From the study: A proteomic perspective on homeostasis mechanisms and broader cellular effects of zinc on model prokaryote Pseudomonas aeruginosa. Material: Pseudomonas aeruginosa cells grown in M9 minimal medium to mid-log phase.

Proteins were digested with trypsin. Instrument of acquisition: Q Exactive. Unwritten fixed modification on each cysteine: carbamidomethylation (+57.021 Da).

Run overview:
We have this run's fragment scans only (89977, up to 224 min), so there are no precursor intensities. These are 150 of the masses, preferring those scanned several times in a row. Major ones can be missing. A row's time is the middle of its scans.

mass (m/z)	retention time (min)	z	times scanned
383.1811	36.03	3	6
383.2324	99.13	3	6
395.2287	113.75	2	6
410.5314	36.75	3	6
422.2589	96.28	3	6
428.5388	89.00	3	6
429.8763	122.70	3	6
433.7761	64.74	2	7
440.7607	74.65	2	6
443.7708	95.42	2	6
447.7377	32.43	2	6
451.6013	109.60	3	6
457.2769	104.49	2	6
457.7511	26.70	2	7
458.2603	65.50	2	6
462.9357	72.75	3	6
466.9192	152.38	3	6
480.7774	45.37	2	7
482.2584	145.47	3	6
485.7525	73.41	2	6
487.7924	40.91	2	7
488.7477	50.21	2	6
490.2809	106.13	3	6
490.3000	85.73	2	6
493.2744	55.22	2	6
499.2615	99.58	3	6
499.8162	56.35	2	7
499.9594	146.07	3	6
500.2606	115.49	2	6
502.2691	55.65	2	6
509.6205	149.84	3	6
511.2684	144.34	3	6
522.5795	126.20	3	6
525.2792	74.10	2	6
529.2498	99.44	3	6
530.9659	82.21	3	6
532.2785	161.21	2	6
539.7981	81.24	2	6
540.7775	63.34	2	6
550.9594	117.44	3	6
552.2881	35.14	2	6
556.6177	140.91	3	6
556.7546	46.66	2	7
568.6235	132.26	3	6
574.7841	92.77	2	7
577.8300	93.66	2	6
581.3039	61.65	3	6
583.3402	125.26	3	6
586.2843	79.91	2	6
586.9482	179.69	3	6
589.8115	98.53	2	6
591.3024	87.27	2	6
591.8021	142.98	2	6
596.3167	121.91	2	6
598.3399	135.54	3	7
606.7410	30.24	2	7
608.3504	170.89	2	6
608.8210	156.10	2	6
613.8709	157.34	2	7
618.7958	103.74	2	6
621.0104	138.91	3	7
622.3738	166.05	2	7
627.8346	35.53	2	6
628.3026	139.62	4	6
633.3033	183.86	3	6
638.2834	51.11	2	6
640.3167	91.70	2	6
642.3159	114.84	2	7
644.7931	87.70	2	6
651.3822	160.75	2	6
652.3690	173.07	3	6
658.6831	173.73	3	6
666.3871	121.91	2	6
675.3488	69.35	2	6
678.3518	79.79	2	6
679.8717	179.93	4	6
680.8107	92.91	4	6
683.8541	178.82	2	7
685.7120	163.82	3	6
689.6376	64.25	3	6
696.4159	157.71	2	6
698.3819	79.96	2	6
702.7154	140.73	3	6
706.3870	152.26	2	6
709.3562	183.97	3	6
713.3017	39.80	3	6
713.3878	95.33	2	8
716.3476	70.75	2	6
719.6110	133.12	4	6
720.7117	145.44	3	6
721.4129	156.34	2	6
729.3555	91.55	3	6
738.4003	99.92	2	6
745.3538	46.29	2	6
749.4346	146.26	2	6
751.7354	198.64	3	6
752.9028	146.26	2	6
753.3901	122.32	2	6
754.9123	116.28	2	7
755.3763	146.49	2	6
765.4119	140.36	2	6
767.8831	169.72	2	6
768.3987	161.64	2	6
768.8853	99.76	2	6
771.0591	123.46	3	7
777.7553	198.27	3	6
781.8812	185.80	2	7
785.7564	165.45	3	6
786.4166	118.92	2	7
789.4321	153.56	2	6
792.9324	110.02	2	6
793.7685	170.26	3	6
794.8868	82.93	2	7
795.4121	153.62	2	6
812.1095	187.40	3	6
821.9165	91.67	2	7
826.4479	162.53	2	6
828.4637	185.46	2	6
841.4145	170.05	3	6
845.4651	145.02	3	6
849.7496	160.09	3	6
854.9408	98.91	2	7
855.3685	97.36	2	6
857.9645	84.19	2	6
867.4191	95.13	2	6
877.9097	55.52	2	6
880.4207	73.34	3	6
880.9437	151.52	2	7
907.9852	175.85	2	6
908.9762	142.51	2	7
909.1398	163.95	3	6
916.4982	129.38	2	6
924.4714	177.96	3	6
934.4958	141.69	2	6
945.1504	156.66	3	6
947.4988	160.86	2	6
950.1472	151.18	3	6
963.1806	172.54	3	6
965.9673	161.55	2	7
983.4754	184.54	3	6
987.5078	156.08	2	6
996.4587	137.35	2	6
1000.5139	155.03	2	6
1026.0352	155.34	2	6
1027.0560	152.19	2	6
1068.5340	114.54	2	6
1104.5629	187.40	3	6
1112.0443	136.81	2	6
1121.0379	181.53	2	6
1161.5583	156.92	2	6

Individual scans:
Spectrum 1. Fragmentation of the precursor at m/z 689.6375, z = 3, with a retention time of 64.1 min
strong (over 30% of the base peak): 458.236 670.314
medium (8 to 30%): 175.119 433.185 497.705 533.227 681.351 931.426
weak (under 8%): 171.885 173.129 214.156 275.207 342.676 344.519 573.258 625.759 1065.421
Peaks accounted for: 175.119: y_1, 458.236: y_4, 573.258: y_5, 670.314: y_6, 931.426: y_8, 433.185: b_7^2+, 497.705: b_8^2+, 533.227: b_9^2+, 625.759: b_11^2+, 173.129: a_2
Match: TVHHM(ox)QDEAANFPDPADR
Probability: 99%
Protein: RNA polymerase-binding transcription factor DksA (dksA, G3XD14)

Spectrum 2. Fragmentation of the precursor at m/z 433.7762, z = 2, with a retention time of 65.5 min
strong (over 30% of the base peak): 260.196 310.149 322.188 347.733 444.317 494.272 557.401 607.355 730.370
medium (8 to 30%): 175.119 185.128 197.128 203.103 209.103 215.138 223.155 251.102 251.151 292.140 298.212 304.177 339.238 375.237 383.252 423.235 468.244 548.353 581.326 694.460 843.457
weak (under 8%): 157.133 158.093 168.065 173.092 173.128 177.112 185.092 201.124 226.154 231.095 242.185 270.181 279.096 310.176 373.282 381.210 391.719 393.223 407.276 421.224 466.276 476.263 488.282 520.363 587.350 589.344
Peaks accounted for: 260.196: y_2, 373.282: y_3, 444.317: y_4, 557.401: y_5, 694.460: y_6, 347.733: y_6^2+, 383.252: y_7^2+, 173.092: b_2, 310.149: b_3, 423.235: b_4, 494.272: b_5, 607.355: b_6, 304.177: b_6^2+, 242.185: y_2-H2O, 292.140: b_3-H2O, 476.263: b_5-H2O, 589.344: b_6-H2O, 466.276: a_5, 157.133: int. IA-CO, 185.128: int. IA, 209.103: int. AH, 223.155: int. HI-CO, 251.151: int. HI, 298.212: int. IAL, 322.188: int. AHI, 393.223: int. AHIA
Match: TAHIALLK
Probability: 99%
Protein: Large ribosomal subunit protein uL2 (rplB, Q9HWD8)

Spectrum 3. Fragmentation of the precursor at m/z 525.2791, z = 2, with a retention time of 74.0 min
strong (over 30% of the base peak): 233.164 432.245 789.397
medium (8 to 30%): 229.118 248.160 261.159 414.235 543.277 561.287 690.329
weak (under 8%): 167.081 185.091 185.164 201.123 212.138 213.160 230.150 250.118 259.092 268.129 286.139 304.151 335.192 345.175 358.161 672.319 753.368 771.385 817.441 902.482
Peaks accounted for: 248.160: y_2, 335.192: y_3, 432.245: y_4, 561.287: y_5, 690.329: y_6, 789.397: y_7, 902.482: y_8, 261.159: b_2, 230.150: y_2-H2O, 414.235: y_4-H2O, 543.277: y_5-H2O, 672.319: y_6-H2O, 771.385: y_7-H2O, 233.164: a_2, 167.081: int. PS-H2O, 185.091: int. PS, 185.164: int. IV-CO, 201.123: int. VE-CO, 213.160: int. IV, 229.118: int. VE, 259.092: int. EE, 268.129: int. PST-H2O, 286.139: int. PST, 358.161: int. VEE
Match: FIVEEPSTK
Probability: 99%
Protein: Phosphoenolpyruvate carboxykinase (ATP) (pckA, Q9HTZ7)

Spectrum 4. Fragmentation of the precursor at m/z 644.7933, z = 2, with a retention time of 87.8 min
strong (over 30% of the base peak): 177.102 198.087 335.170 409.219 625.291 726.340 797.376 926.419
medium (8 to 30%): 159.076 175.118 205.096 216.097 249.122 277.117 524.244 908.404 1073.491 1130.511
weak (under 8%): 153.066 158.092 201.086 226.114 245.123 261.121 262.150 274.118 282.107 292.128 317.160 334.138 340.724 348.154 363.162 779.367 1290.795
Peaks accounted for: 175.118: y_1, 262.150: y_2, 409.219: y_3, 524.244: y_4, 625.291: y_5, 726.340: y_6, 797.376: y_7, 926.419: y_8, 1073.491: y_9, 1130.511: y_10, 159.076: b_2, 216.097: b_3, 363.162: b_4, 158.092: y_1-NH3, 245.123: y_2-NH3, 779.367: y_7-H2O, 908.404: y_8-H2O, 198.087: b_3-H2O, 335.170: a_4, 177.102: int. GF-CO, 201.086: int. EA, 205.096: int. GF, 249.122: int. FE-CO, 274.118: int. SGF-H2O, 277.117: int. FE, 292.128: int. SGF, 334.138: int. GFE, 348.154: int. FEA
Match: ASGFEATTDFSR
Probability: 99%
Protein: UDP-N-acetyl-D-glucosamine 6-dehydrogenase (wbpA, G3XD94)

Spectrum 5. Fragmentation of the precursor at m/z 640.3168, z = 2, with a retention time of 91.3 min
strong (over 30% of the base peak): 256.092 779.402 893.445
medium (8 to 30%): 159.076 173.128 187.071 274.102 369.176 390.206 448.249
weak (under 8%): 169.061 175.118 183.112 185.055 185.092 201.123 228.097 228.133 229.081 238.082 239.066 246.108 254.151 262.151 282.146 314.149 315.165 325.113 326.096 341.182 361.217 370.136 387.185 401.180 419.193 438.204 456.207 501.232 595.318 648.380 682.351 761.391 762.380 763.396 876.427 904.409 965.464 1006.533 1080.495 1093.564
Peaks accounted for: 175.118: y_1, 262.151: y_2, 361.217: y_3, 448.249: y_4, 595.318: y_5, 682.351: y_6, 779.402: y_7, 390.206: y_7^2+, 893.445: y_8, 1006.533: y_9, 1093.564: y_10, 187.071: b_2, 274.102: b_3, 387.185: b_4, 501.232: b_5, 761.391: y_7-H2O, 762.380: y_7-NH3, 876.427: y_8-NH3, 169.061: b_2-H2O, 256.092: b_3-H2O, 369.176: b_4-H2O, 159.076: a_2, 246.108: a_3, 173.128: int. SL-CO, 183.112: int. SL-H2O, 185.092: int. PS, 201.123: int. SL, 228.133: int. LN, 315.165: int. SLN, 419.193: int. PSFS
Match: DASLNPSFSVSR
Probability: 99%
Protein: Probable permease of ABC sugar transporter (PA3188, Q9HZ50)

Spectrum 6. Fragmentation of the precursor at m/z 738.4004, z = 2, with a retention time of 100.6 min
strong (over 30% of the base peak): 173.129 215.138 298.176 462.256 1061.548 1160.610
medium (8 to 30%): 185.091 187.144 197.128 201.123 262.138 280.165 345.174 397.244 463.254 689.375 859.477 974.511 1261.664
Peaks accounted for: 262.138: y_2, 462.256: y_4, 689.375: y_6, 859.477: y_8, 974.511: y_9, 1061.548: y_10, 1160.610: y_11, 1261.664: y_12, 215.138: b_2, 197.128: b_2-H2O, 298.176: b_3-H2O, 397.244: b_4-H2O, 187.144: a_2, 173.129: int. TV-CO, 201.123: int. TV
Match: LTTVSDAVQVTVDK
Probability: 99%
Protein: Outer membrane protein assembly factor BamC (PA1011, Q9I4W2)

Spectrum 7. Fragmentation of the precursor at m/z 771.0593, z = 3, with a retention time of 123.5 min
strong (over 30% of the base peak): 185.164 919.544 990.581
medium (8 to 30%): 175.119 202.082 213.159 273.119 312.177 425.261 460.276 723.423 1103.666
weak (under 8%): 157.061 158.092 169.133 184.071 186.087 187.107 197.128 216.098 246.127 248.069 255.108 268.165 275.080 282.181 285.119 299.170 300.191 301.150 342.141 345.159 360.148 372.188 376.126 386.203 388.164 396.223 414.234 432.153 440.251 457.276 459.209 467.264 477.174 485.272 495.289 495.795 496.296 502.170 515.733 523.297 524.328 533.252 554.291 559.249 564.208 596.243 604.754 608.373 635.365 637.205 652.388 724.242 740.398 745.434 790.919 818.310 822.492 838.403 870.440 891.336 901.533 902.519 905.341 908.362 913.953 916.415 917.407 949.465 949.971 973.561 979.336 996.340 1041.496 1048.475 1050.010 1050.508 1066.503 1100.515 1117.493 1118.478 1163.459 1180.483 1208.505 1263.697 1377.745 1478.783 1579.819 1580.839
Peaks accounted for: 175.119: y_1, 312.177: y_2, 425.261: y_3, 524.328: y_4, 652.388: y_5, 723.423: y_6, 822.492: y_7, 919.544: y_8, 460.276: y_8^2+, 990.581: y_9, 495.795: y_9^2+, 1103.666: y_10, 1263.697: y_11, 1377.745: y_12, 1478.783: y_13, 870.440: y_15^2+, 913.953: y_16^2+, 949.465: y_17^2+, 1050.010: y_19^2+, 213.159: b_2, 300.191: b_3, 414.234: b_4, 485.272: b_5, 1048.475: b_10, 1208.505: b_11, 158.092: y_1-NH3, 635.365: y_5-NH3, 902.519: y_8-NH3, 973.561: y_9-NH3, 1041.496: y_19-NH3^2+, 282.181: b_3-H2O, 396.223: b_4-H2O, 467.264: b_5-H2O, 554.291: b_6-H2O, 916.415: b_9-H2O, 917.407: b_9-NH3, 185.164: a_2, 457.276: a_5, 169.133: int. PV-CO, 184.071: int. SN-H2O, 186.087: int. NA, 187.107: int. VS, 197.128: int. PV, 202.082: int. SN, 216.098: int. TN, 248.069: int. SC, 255.108: int. SNA-H2O, 268.165: int. APV, 273.119: int. SNA, 275.080: int. NC, 299.170: int. VAQ, 301.150: int. VSN, 345.159: int. CLA, 360.148: int. SNAS, 372.188: int. VSNA, 376.126: int. TNC, 388.164: int. NCL, 477.174: int. CTTN, 495.289: int. PVAQV, 608.373: int. PVAQVL, 496.296: y_9^2+ isotope, 949.971: y_17^2+ isotope, 1050.508: y_19^2+ isotope
Match: IVSNASCTTNCLAPVAQVLHR
Probability: 99%
Protein: Glyceraldehyde-3-phosphate dehydrogenase (gap, P27726)

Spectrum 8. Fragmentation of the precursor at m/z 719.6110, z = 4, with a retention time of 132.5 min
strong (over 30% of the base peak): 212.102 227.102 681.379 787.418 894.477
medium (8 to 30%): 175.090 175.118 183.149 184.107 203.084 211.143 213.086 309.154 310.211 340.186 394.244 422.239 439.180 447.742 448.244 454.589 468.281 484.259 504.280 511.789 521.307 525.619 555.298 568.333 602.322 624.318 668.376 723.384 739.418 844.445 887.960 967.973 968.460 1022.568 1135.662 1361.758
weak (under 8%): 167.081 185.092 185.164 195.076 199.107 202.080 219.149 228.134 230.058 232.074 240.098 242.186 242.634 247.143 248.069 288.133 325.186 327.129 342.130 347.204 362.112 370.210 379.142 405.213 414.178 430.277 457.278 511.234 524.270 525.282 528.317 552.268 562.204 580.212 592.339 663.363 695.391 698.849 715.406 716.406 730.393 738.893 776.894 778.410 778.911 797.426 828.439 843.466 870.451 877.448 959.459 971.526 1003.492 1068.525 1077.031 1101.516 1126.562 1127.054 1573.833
Peaks accounted for: 175.118: y_1, 347.204: y_3, 484.259: y_4, 242.634: y_4^2+, 555.298: y_5, 668.376: y_6, 797.426: y_7, 894.477: y_8, 447.742: y_8^2+, 1022.568: y_9, 511.789: y_9^2+, 1135.662: y_10, 568.333: y_10^2+, 422.239: y_11^3+, 1361.758: y_12, 681.379: y_12^2+, 454.589: y_12^3+, 738.893: y_13^2+, 1573.833: y_14, 787.418: y_14^2+, 525.282: y_14^3+, 844.445: y_15^2+, 887.960: y_16^2+, 967.973: y_17^2+, 1003.492: y_18^2+, 1077.031: y_19^2+, 1126.562: y_20^2+, 203.084: b_2, 414.178: b_4, 511.234: b_5, 624.318: b_6, 723.384: b_7, 870.451: b_8, 1101.516: b_10, 877.448: y_8-NH3, 778.410: y_14-H2O^2+, 778.911: y_14-NH3^2+, 959.459: y_17-NH3^2+, 1068.525: y_19-NH3^2+, 175.090: a_2, 695.391: a_7, 183.149: int. PI-CO, 184.107: int. PN-CO, 185.092: int. PD-CO, 199.107: int. PE-CO, 202.080: int. SN, 211.143: int. PI, 212.102: int. PN, 213.086: int. PD, 219.149: int. VF-CO, 227.102: int. PE, 230.058: int. CS-H2O, 232.074: int. AC, 242.186: int. IK, 247.143: int. VF, 248.069: int. CS, 309.154: int. PNP, 310.211: int. PIV, 325.186: int. NPI, 327.129: int. NPD, 340.186: int. PEI, 342.130: int. DPE, 362.112: int. CSN, 379.142: int. FAC, 439.180: int. PDPE, 457.278: int. PIVF, 468.281: int. PEIK, 521.307: int. PNPIV, 528.317: int. PIVFA, 552.268: int. PDPEI, 448.244: y_8^2+ isotope, 525.619: y_14^3+ isotope, 1127.054: y_20^2+ isotope
Match: MAPNPIVFACSNPDPEIKPELAHATR
Probability: 99%
Protein: NADP-dependent malic enzyme (PA5046, Q9HUD3)

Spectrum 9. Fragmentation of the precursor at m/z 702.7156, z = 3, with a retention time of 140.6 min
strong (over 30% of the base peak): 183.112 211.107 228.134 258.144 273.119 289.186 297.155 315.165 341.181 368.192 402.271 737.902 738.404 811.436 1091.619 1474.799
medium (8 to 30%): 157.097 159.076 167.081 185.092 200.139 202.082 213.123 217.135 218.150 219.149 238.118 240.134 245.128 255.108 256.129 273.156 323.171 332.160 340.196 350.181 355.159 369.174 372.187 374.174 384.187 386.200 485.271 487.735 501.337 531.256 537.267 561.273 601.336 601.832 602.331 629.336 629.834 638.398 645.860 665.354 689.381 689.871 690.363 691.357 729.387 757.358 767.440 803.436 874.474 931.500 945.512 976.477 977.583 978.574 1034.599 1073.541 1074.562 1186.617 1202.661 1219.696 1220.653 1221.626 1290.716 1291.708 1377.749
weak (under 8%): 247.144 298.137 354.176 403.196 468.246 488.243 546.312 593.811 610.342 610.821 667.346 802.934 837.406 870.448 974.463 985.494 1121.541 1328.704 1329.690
Peaks accounted for: 218.150: y_2, 289.186: y_3, 402.271: y_4, 501.337: y_5, 638.398: y_6, 767.440: y_7, 977.583: y_9, 1034.599: y_10, 1091.619: y_11, 546.312: y_11^2+, 610.342: y_12^2+, 1290.716: y_13, 645.860: y_13^2+, 1377.749: y_14, 689.381: y_14^2+, 1474.799: y_15, 737.902: y_15^2+, 811.436: y_16^2+, 228.134: b_2, 315.165: b_3, 386.200: b_4, 485.271: b_5, 729.387: b_7, 1202.661: y_12-NH3, 601.336: y_12-H2O^2+, 601.832: y_12-NH3^2+, 931.500: y_19-NH3^2+, 211.107: b_2-NH3, 297.155: b_3-H2O, 298.137: b_3-NH3, 368.192: b_4-H2O, 369.174: b_4-NH3, 468.246: b_5-NH3, 200.139: a_2, 157.097: int. PS-CO, 159.076: int. SA, 167.081: int. PS-H2O, 185.092: int. PS, 202.082: int. NS, 217.135: int. FP-CO, 219.149: int. VF-CO, 238.118: int. PSA-H2O, 240.134: int. SAV-H2O, 245.128: int. FP, 247.144: int. VF, 255.108: int. NSA-H2O, 256.129: int. PSA, 258.144: int. SAV, 273.119: int. NSA, 332.160: int. FPS, 372.187: int. NSAV, 384.187: int. PSAQ, 403.196: int. FPSA, 602.331: y_12-NH3^2+ isotope, 738.404: y_15^2+ isotope
Match: LNSAVFPSAQGGPLEHVIAAK
Probability: 99%
Protein: Serine hydroxymethyltransferase 3 (glyA3, Q9HVI7)

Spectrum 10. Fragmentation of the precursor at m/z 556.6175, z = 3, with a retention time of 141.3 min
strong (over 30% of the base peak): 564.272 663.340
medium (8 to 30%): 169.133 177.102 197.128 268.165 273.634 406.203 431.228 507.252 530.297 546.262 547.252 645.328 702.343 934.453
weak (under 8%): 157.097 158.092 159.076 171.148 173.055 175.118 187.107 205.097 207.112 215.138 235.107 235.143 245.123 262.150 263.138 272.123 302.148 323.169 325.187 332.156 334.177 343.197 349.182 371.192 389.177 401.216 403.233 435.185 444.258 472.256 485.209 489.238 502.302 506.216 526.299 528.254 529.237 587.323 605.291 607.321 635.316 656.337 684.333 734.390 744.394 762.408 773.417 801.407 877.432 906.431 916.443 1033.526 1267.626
Peaks accounted for: 175.118: y_1, 262.150: y_2, 349.182: y_3, 406.203: y_4, 507.252: y_5, 564.272: y_6, 663.340: y_7, 762.408: y_8, 877.432: y_9, 934.453: y_10, 1033.526: y_11, 1267.626: y_13, 205.097: b_2, 302.148: b_3, 401.216: b_4, 472.256: b_5, 635.316: b_6, 734.390: b_7, 906.431: b_9, 158.092: y_1-NH3, 245.123: y_2-NH3, 332.156: y_3-NH3, 389.177: y_4-NH3, 489.238: y_5-H2O, 546.262: y_6-H2O, 547.252: y_6-NH3, 273.634: y_6-H2O^2+, 645.328: y_7-H2O, 323.169: y_7-H2O^2+, 744.394: y_8-H2O, 916.443: y_10-H2O, 177.102: a_2, 444.258: a_5, 607.321: a_6, 157.097: int. VG, 159.076: int. GT, 169.133: int. PV-CO, 173.055: int. GD, 197.128: int. PV, 207.112: int. AY-CO, 235.107: int. AY, 235.143: int. YV-CO, 263.138: int. YV, 268.165: int. PVA, 272.123: int. VGD, 334.177: int. VAY, 371.192: int. VGDV, 431.228: int. PVAY, 435.185: int. YVGD, 530.297: int. PVAYV
Match: GFPVAYVGDVVGTGSSR
Probability: 99%
Protein: Aconitate hydratase B (acnB, Q9I2V5)

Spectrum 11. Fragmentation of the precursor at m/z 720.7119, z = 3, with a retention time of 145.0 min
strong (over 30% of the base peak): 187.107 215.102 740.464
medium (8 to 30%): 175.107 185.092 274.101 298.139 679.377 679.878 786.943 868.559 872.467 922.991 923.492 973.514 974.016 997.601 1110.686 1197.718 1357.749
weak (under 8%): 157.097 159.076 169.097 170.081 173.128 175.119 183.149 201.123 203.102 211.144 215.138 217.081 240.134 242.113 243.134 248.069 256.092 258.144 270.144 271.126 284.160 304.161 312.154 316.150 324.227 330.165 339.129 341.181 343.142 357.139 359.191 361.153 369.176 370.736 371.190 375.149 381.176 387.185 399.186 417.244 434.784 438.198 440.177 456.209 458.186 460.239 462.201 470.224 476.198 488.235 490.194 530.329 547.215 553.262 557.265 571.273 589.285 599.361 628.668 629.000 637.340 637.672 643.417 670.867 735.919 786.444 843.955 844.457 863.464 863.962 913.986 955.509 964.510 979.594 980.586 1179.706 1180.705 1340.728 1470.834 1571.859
Peaks accounted for: 175.119: y_1, 304.161: y_2, 417.244: y_3, 530.329: y_4, 643.417: y_5, 740.464: y_6, 370.736: y_6^2+, 868.559: y_7, 434.784: y_7^2+, 997.601: y_8, 1110.686: y_9, 1197.718: y_10, 599.361: y_10^2+, 1357.749: y_11, 679.377: y_11^2+, 1470.834: y_12, 735.919: y_12^2+, 786.444: y_13^2+, 843.955: y_14^2+, 872.467: y_15^2+, 922.991: y_16^2+, 973.514: y_17^2+, 215.102: b_2, 316.150: b_3, 979.594: y_8-H2O, 1179.706: y_10-H2O, 1340.728: y_11-NH3, 670.867: y_11-NH3^2+, 863.464: y_15-H2O^2+, 913.986: y_16-H2O^2+, 964.510: y_17-H2O^2+, 298.139: b_3-H2O, 399.186: b_4-H2O, 456.209: b_5-H2O, 187.107: a_2, 159.076: int. TG, 173.128: int. VT-CO, 175.107: int. TT-CO, 183.149: int. PI-CO, 185.092: int. TT-H2O, 201.123: int. VT, 203.102: int. TT, 211.144: int. PI, 215.138: int. TL, 217.081: int. DT, 240.134: int. EK-H2O, 243.134: int. IE, 248.069: int. CS, 256.092: int. TGD-H2O, 258.144: int. EK, 274.101: int. TGD, 312.154: int. DTL-H2O, 324.227: int. PII, 330.165: int. DTL, 343.142: int. LCS-H2O, 359.191: int. VTTG, 361.153: int. LCS, 375.149: int. TTGD, 387.185: int. GDTL, 462.201: int. TLCS, 490.194: int. DTLC, 679.878: y_11^2+ isotope, 786.943: y_13^2+ isotope, 844.457: y_14^2+ isotope, 863.962: y_15-H2O^2+ isotope, 923.492: y_16^2+ isotope, 974.016: y_17^2+ isotope, 1180.705: y_10-H2O isotope
Match: DVTTGDTLCSIEKPIILER
Probability: 99%
Protein: Elongation factor G 1 (fusA, Q9HWD2)

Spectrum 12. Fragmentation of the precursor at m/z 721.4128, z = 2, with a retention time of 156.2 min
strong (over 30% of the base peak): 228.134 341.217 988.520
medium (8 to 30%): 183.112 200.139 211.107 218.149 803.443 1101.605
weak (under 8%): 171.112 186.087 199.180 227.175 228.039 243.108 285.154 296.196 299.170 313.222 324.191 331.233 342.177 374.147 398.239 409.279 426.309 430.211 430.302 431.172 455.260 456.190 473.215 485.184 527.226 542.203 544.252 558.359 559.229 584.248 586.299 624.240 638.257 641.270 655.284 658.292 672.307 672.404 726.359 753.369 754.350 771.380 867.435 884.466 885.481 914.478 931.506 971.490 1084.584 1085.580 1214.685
Peaks accounted for: 218.149: y_2, 331.233: y_3, 430.302: y_4, 558.359: y_5, 672.404: y_6, 803.443: y_7, 931.506: y_8, 988.520: y_9, 1101.605: y_10, 1214.685: y_11, 228.134: b_2, 341.217: b_3, 884.466: b_8, 914.478: y_8-NH3, 971.490: y_9-NH3, 1084.584: y_10-NH3, 211.107: b_2-NH3, 324.191: b_3-NH3, 867.435: b_8-NH3, 200.139: a_2, 313.222: a_3, 171.112: int. LG, 186.087: int. GQ, 199.180: int. IL-CO, 227.175: int. IL, 243.108: int. NQ, 299.170: int. LGQ, 342.177: int. NQV, 374.147: int. QMN, 398.239: int. NILG, 430.211: int. LGQM, 431.172: int. GQMN, 455.260: int. NQVI, 473.215: int. MNQV, 1085.580: y_10-NH3 isotope
Match: LNILGQMNQVIAK
Probability: 99%
Protein: Polyribonucleotide nucleotidyltransferase (pnp, Q9HV59)

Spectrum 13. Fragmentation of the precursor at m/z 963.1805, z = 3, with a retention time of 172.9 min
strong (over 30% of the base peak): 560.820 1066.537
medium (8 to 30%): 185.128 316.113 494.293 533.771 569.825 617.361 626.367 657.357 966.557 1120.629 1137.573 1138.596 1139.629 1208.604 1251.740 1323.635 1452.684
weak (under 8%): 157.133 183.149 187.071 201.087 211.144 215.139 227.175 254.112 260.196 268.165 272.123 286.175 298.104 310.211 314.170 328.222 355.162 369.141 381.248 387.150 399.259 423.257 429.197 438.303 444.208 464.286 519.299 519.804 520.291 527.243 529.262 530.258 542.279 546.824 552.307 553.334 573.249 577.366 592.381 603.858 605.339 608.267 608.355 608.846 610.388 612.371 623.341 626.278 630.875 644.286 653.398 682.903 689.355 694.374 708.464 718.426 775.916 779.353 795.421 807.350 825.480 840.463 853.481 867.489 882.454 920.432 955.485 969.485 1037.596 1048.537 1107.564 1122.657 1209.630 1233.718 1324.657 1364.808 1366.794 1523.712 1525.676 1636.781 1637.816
Peaks accounted for: 260.196: y_2, 423.257: y_3, 494.293: y_4, 623.341: y_5, 694.374: y_6, 795.421: y_7, 882.454: y_8, 969.485: y_9, 1066.537: y_10, 533.771: y_10^2+, 1137.573: y_11, 1208.604: y_12, 1323.635: y_13, 1452.684: y_14, 1523.712: y_15, 185.128: b_2, 314.170: b_3, 529.262: b_5, 657.357: b_6, 867.489: b_8, 966.557: b_9, 1037.596: b_10, 519.299: b_10^2+, 569.825: b_11^2+, 1251.740: b_12, 626.367: b_12^2+, 1364.808: b_13, 682.903: b_13^2+, 718.426: b_14^2+, 840.463: b_16^2+, 1048.537: y_10-H2O, 1107.564: y_22-NH3^2+, 1120.629: b_11-H2O, 560.820: b_11-H2O^2+, 1233.718: b_12-H2O, 617.361: b_12-H2O^2+, 157.133: a_2, 286.175: a_3, 183.149: int. PL-CO, 187.071: int. DA, 201.087: int. AE, 211.144: int. PL, 215.139: int. TL, 227.175: int. LL, 254.112: int. PSS-H2O, 272.123: int. PSS, 298.104: int. AED-H2O, 310.211: int. PLV, 316.113: int. AED, 328.222: int. TLL, 355.162: int. DAAP, 381.248: int. PLVA, 387.150: int. AEDA, 399.259: int. ATLL, 429.197: int. LAED, 438.303: int. KPLV, 444.208: int. PSSTA, 573.249: int. PSSTAE, 519.804: b_10^2+ isotope
Match: LAESQKPLVATLLAEDAAPSSTAEAYLK
Probability: 99%
Protein: 2,3,4,5-tetrahydropyridine-2,6-dicarboxylate N-succinyltransferase (dapD, G3XD76)

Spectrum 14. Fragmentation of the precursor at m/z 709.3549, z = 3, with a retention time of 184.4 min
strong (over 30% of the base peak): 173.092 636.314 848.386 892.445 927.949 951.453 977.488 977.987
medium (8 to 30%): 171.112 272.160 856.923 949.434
Peaks accounted for: 636.314: y_5, 848.386: y_7, 949.434: y_8, 856.923: y_15^2+, 892.445: y_16^2+, 927.949: y_17^2+, 977.488: y_18^2+, 173.092: b_2, 272.160: b_3, 951.453: b_10, 171.112: int. AV, 977.987: y_18^2+ isotope
Match: TAVAAADVVMILTPDEFQGR, carrying a sodium ion in place of a proton (+21.982 Da) at an undetermined site
Probability: 40%
Could also be: something else (60%)
Protein: Ketol-acid reductoisomerase (NADP(+)) (ilvC, Q9HVA2), if the peptide is right

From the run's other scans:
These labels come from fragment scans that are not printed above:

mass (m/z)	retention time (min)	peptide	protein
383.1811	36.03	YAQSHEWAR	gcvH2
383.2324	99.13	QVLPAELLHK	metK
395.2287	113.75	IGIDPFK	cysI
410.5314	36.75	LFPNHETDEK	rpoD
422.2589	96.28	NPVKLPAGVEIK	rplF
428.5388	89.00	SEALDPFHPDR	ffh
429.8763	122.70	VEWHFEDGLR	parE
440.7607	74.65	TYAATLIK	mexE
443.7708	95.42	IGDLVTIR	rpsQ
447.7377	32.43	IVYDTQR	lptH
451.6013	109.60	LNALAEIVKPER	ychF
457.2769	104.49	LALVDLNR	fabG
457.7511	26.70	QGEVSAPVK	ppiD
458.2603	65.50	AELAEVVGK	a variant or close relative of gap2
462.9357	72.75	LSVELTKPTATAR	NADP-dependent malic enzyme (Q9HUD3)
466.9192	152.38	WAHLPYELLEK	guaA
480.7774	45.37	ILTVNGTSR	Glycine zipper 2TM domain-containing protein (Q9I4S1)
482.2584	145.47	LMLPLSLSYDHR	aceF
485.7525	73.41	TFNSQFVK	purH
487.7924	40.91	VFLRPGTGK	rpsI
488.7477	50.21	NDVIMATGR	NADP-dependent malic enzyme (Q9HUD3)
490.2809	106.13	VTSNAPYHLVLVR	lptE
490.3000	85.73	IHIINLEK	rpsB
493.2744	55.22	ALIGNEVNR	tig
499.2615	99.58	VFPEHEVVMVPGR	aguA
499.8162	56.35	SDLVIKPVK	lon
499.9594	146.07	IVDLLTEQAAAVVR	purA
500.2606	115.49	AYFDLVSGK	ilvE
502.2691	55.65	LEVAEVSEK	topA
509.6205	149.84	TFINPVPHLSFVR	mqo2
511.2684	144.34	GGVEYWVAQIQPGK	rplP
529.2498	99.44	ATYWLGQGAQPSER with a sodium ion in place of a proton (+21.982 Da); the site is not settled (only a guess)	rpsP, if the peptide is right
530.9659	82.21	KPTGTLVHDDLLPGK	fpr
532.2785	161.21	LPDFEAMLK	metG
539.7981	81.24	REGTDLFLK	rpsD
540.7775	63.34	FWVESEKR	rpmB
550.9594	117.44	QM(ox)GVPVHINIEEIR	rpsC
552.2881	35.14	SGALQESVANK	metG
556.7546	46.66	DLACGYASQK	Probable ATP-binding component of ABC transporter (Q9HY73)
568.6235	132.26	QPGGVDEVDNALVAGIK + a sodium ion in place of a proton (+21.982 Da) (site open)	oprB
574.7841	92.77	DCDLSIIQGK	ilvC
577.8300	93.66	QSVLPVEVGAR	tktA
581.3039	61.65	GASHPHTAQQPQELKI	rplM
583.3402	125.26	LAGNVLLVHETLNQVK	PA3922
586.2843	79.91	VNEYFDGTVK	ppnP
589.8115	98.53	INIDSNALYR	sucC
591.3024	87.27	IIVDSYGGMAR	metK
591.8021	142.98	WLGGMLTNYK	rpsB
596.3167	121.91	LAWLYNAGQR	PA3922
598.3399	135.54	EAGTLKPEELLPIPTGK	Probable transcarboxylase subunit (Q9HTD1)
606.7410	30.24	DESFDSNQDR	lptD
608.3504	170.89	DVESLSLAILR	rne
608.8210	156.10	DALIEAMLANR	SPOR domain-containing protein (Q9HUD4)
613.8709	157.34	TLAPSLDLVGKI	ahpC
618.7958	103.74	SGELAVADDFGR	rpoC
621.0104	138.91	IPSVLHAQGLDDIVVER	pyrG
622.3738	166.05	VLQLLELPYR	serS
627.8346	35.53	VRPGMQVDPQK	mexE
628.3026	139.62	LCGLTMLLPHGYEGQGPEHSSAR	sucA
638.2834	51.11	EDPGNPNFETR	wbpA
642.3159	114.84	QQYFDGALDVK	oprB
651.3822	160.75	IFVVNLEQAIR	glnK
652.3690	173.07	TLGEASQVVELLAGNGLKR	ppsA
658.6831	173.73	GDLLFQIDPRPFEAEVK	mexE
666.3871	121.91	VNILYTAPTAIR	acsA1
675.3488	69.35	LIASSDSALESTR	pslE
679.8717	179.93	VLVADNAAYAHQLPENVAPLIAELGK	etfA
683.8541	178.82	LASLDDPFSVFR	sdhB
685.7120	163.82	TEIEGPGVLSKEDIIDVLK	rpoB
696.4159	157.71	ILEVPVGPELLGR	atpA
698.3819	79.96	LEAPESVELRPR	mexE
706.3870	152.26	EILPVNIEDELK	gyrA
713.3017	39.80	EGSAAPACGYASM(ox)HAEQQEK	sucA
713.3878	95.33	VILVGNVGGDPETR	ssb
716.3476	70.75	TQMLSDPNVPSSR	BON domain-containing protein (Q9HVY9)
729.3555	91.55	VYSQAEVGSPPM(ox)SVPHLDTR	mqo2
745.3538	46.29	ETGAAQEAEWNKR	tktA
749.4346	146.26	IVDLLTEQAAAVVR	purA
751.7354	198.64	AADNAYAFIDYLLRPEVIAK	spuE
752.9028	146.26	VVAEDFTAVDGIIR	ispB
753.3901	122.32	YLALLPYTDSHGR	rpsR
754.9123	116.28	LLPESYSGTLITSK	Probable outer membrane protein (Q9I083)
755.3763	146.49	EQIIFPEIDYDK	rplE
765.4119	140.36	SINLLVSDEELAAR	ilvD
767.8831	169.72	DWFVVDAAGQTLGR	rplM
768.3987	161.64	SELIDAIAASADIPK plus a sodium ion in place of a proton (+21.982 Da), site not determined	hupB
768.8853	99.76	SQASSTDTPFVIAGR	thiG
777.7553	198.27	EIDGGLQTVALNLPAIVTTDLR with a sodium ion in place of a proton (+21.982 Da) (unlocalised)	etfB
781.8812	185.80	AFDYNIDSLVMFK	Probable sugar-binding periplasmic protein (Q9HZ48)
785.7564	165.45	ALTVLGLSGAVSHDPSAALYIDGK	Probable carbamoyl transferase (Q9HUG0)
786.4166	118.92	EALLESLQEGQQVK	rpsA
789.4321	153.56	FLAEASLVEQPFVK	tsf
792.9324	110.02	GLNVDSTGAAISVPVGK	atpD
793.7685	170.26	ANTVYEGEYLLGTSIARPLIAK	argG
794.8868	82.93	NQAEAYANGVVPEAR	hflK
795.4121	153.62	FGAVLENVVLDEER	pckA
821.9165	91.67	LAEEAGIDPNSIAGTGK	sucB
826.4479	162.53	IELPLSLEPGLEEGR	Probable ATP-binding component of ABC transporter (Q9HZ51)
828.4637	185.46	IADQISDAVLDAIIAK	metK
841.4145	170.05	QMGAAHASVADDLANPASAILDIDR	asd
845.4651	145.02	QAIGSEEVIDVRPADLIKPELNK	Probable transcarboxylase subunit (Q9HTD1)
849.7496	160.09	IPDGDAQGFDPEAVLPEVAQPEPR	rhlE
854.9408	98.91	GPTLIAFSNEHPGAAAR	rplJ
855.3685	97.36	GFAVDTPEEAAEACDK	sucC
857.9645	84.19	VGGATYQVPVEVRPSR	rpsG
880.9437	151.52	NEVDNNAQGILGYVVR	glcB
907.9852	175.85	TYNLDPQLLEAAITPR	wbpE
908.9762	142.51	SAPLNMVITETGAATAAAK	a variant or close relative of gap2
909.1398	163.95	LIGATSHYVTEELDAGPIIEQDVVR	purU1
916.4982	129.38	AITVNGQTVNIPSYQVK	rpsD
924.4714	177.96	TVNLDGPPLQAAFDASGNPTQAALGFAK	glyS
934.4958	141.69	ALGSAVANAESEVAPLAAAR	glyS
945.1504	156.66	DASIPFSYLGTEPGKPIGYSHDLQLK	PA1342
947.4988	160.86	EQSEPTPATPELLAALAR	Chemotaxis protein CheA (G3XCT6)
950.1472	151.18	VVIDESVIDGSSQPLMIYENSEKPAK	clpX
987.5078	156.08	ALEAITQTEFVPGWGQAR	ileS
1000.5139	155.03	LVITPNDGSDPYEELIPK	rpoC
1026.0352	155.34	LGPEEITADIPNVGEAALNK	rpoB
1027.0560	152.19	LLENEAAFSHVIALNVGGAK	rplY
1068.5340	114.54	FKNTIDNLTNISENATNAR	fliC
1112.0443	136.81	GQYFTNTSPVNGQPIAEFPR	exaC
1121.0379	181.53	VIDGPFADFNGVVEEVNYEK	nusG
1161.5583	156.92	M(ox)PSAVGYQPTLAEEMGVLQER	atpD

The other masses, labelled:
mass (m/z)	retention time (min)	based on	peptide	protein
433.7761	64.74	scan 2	TAHIALLK	rplB
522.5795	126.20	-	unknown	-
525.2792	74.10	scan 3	FIVEEPSTK	pckA
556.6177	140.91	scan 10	GFPVAYVGDVVGTGSSR	acnB
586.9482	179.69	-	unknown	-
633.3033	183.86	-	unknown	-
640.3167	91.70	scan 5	DASLNPSFSVSR	Probable permease of ABC sugar transporter (Q9HZ50)
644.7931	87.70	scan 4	ASGFEATTDFSR	wbpA
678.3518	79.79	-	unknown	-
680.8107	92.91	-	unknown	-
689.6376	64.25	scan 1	TVHHM(ox)QDEAANFPDPADR	dksA
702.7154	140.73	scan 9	LNSAVFPSAQGGPLEHVIAAK	glyA3
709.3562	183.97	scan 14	TAVAAADVVMILTPDEFQGR with a sodium ion in place of a proton (+21.982 Da); the site is not settled (only a guess)	ilvC, if the peptide is right
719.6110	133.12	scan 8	MAPNPIVFACSNPDPEIKPELAHATR	NADP-dependent malic enzyme (Q9HUD3)
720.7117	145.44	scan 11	DVTTGDTLCSIEKPIILER	fusA
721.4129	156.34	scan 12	LNILGQMNQVIAK	pnp
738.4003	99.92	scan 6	LTTVSDAVQVTVDK	Outer membrane protein assembly factor BamC (Q9I4W2)
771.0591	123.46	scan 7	IVSNASCTTNCLAPVAQVLHR	gap
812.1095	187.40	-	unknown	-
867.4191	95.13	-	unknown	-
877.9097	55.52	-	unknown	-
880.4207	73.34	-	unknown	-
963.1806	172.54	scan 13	LAESQKPLVATLLAEDAAPSSTAEAYLK	dapD
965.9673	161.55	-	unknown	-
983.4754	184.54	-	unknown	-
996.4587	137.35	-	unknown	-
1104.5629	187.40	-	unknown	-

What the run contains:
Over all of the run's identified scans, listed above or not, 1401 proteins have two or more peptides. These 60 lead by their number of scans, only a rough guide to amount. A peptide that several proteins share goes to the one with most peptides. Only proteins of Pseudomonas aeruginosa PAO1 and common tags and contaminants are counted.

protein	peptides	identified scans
Elongation factor Tu (tufA, P09591)	35	1070
Outer membrane porin F (oprF, P13794)	30	790
Elongation factor G 1 (fusA, Q9HWD2)	55	696
DNA-directed RNA polymerase subunit beta' (rpoC, Q9HWC9)	85	670
Porin B (oprB, Q51485)	32	645
DNA-directed RNA polymerase subunit beta (rpoB, Q51561)	79	617
Pyruvate dehydrogenase E1 component (aceE, Q59637)	63	584
Aconitate hydratase B (acnB, Q9I2V5)	48	570
Small ribosomal subunit protein bS1 (rpsA, Q9HZ71)	35	562
Chaperonin GroEL (groEL, P30718)	42	490
Polyribonucleotide nucleotidyltransferase (pnp, Q9HV59)	37	366
ATP synthase subunit beta (atpD, Q9HT20)	28	360
Chaperone protein DnaK (dnaK, Q9HV43)	46	343
Probable sugar-binding periplasmic protein (PA3190, Q9HZ48)	32	332
Peptidoglycan-associated lipoprotein (pal, Q9I4Z4)	12	303
B-type flagellin (fliC, P72151)	28	301
Succinate--CoA ligase [ADP-forming] subunit alpha (sucD, Q51567)	20	290
Dihydrolipoyllysine-residue acetyltransferase component of pyruvate dehydrogenase complex (aceF, Q59638)	35	287
Large ribosomal subunit protein bL25 (rplY, Q9HVC4)	16	283
Succinate dehydrogenase flavoprotein subunit (sdhA, Q9I3D5)	37	282
Large ribosomal subunit protein uL2 (rplB, Q9HWD8)	22	280
2-oxoglutarate dehydrogenase E1 component (sucA, Q9I3D3)	43	279
Translation initiation factor IF-2 (infB, Q9HV55)	47	277
Ribonuclease E (rne, Q9HZM8)	38	276
Probable glyceraldehyde-3-phosphate dehydrogenase (PA2323, Q9I1F5)	30	260
Phosphoenolpyruvate synthase (ppsA, Q02KR1)	42	253
Efflux pump membrane transporter (mexF, Q9I0Y8)	33	253
Glutamine synthetase (glnA, Q9HU65)	25	249
Ketol-acid reductoisomerase (NADP(+)) (ilvC, Q9HVA2)	21	244
Trigger factor (tig, Q9I2U2)	30	243
Succinate--CoA ligase [ADP-forming] subunit beta (sucC, P53593)	29	238
Probable transcarboxylase subunit (PA5435, Q9HTD1)	30	237
Dihydrolipoyl dehydrogenase (lpdG, Q9I3D1)	22	232
Probable ATP-binding component of ABC transporter (PA3187, Q9HZ51)	18	232
Resistance-Nodulation-Cell Division (RND) multidrug efflux membrane fusion protein MexE (mexE, Q9I0Y9)	34	227
ATP synthase subunit alpha (atpA, Q9HT18)	33	224
Small ribosomal subunit protein uS4 (rpsD, O52759)	19	219
Small ribosomal subunit protein uS3 (rpsC, Q9HWE1)	15	217
Glutamate synthase [NADPH] large chain (gltB, Q9HUD5)	52	216
Glyceraldehyde-3-phosphate dehydrogenase-like protein (gap2, Q02PG5)	24	213
Probable outer membrane protein (PA2760, Q9I083)	21	202
Isocitrate dehydrogenase [NADP] (icd, Q02NB5)	28	201
Carbamoyl phosphate synthase large chain (carB, P38100)	51	199
Small ribosomal subunit protein uS2 (rpsB, O82850)	18	193
Large ribosomal subunit protein uL1 (rplA, Q9HWC6)	18	191
Large ribosomal subunit protein uL4 (rplD, Q9HWD6)	14	191
Dihydrolipoyllysine-residue succinyltransferase component of 2-oxoglutarate dehydrogenase complex (sucB, Q9I3D2)	22	190
NADH-quinone oxidoreductase subunit G (nuoG, Q9I0J6)	44	189
Trypsin (P00761, Sus scrofa), a common contaminant	8	187
NADP-dependent malic enzyme (PA5046, Q9HUD3)	27	186
Elongation factor Ts (tsf, O82851)	22	186
Phosphoribosylformylglycinamidine synthase (purL, Q9HXN2)	44	179
Isocitrate dehydrogenase [NADP] (idh, Q9I0L4)	37	179
Insulin-cleaving metalloproteinase outer membrane protein (icmP, Q9HW32)	29	179
Large ribosomal subunit protein uL24 (rplX, Q9HWE6)	15	177
Glyceraldehyde-3-phosphate dehydrogenase (gap, P27726)	22	176
DNA-directed RNA polymerase subunit alpha (rpoA, O52760)	21	170
Ribonucleoside-diphosphate reductase (nrdA, Q9I4I1)	35	166
Large ribosomal subunit protein uL5 (rplE, Q9HWE7)	14	161
Electron transfer flavoprotein subunit alpha (etfA, Q9HZP7)	17	157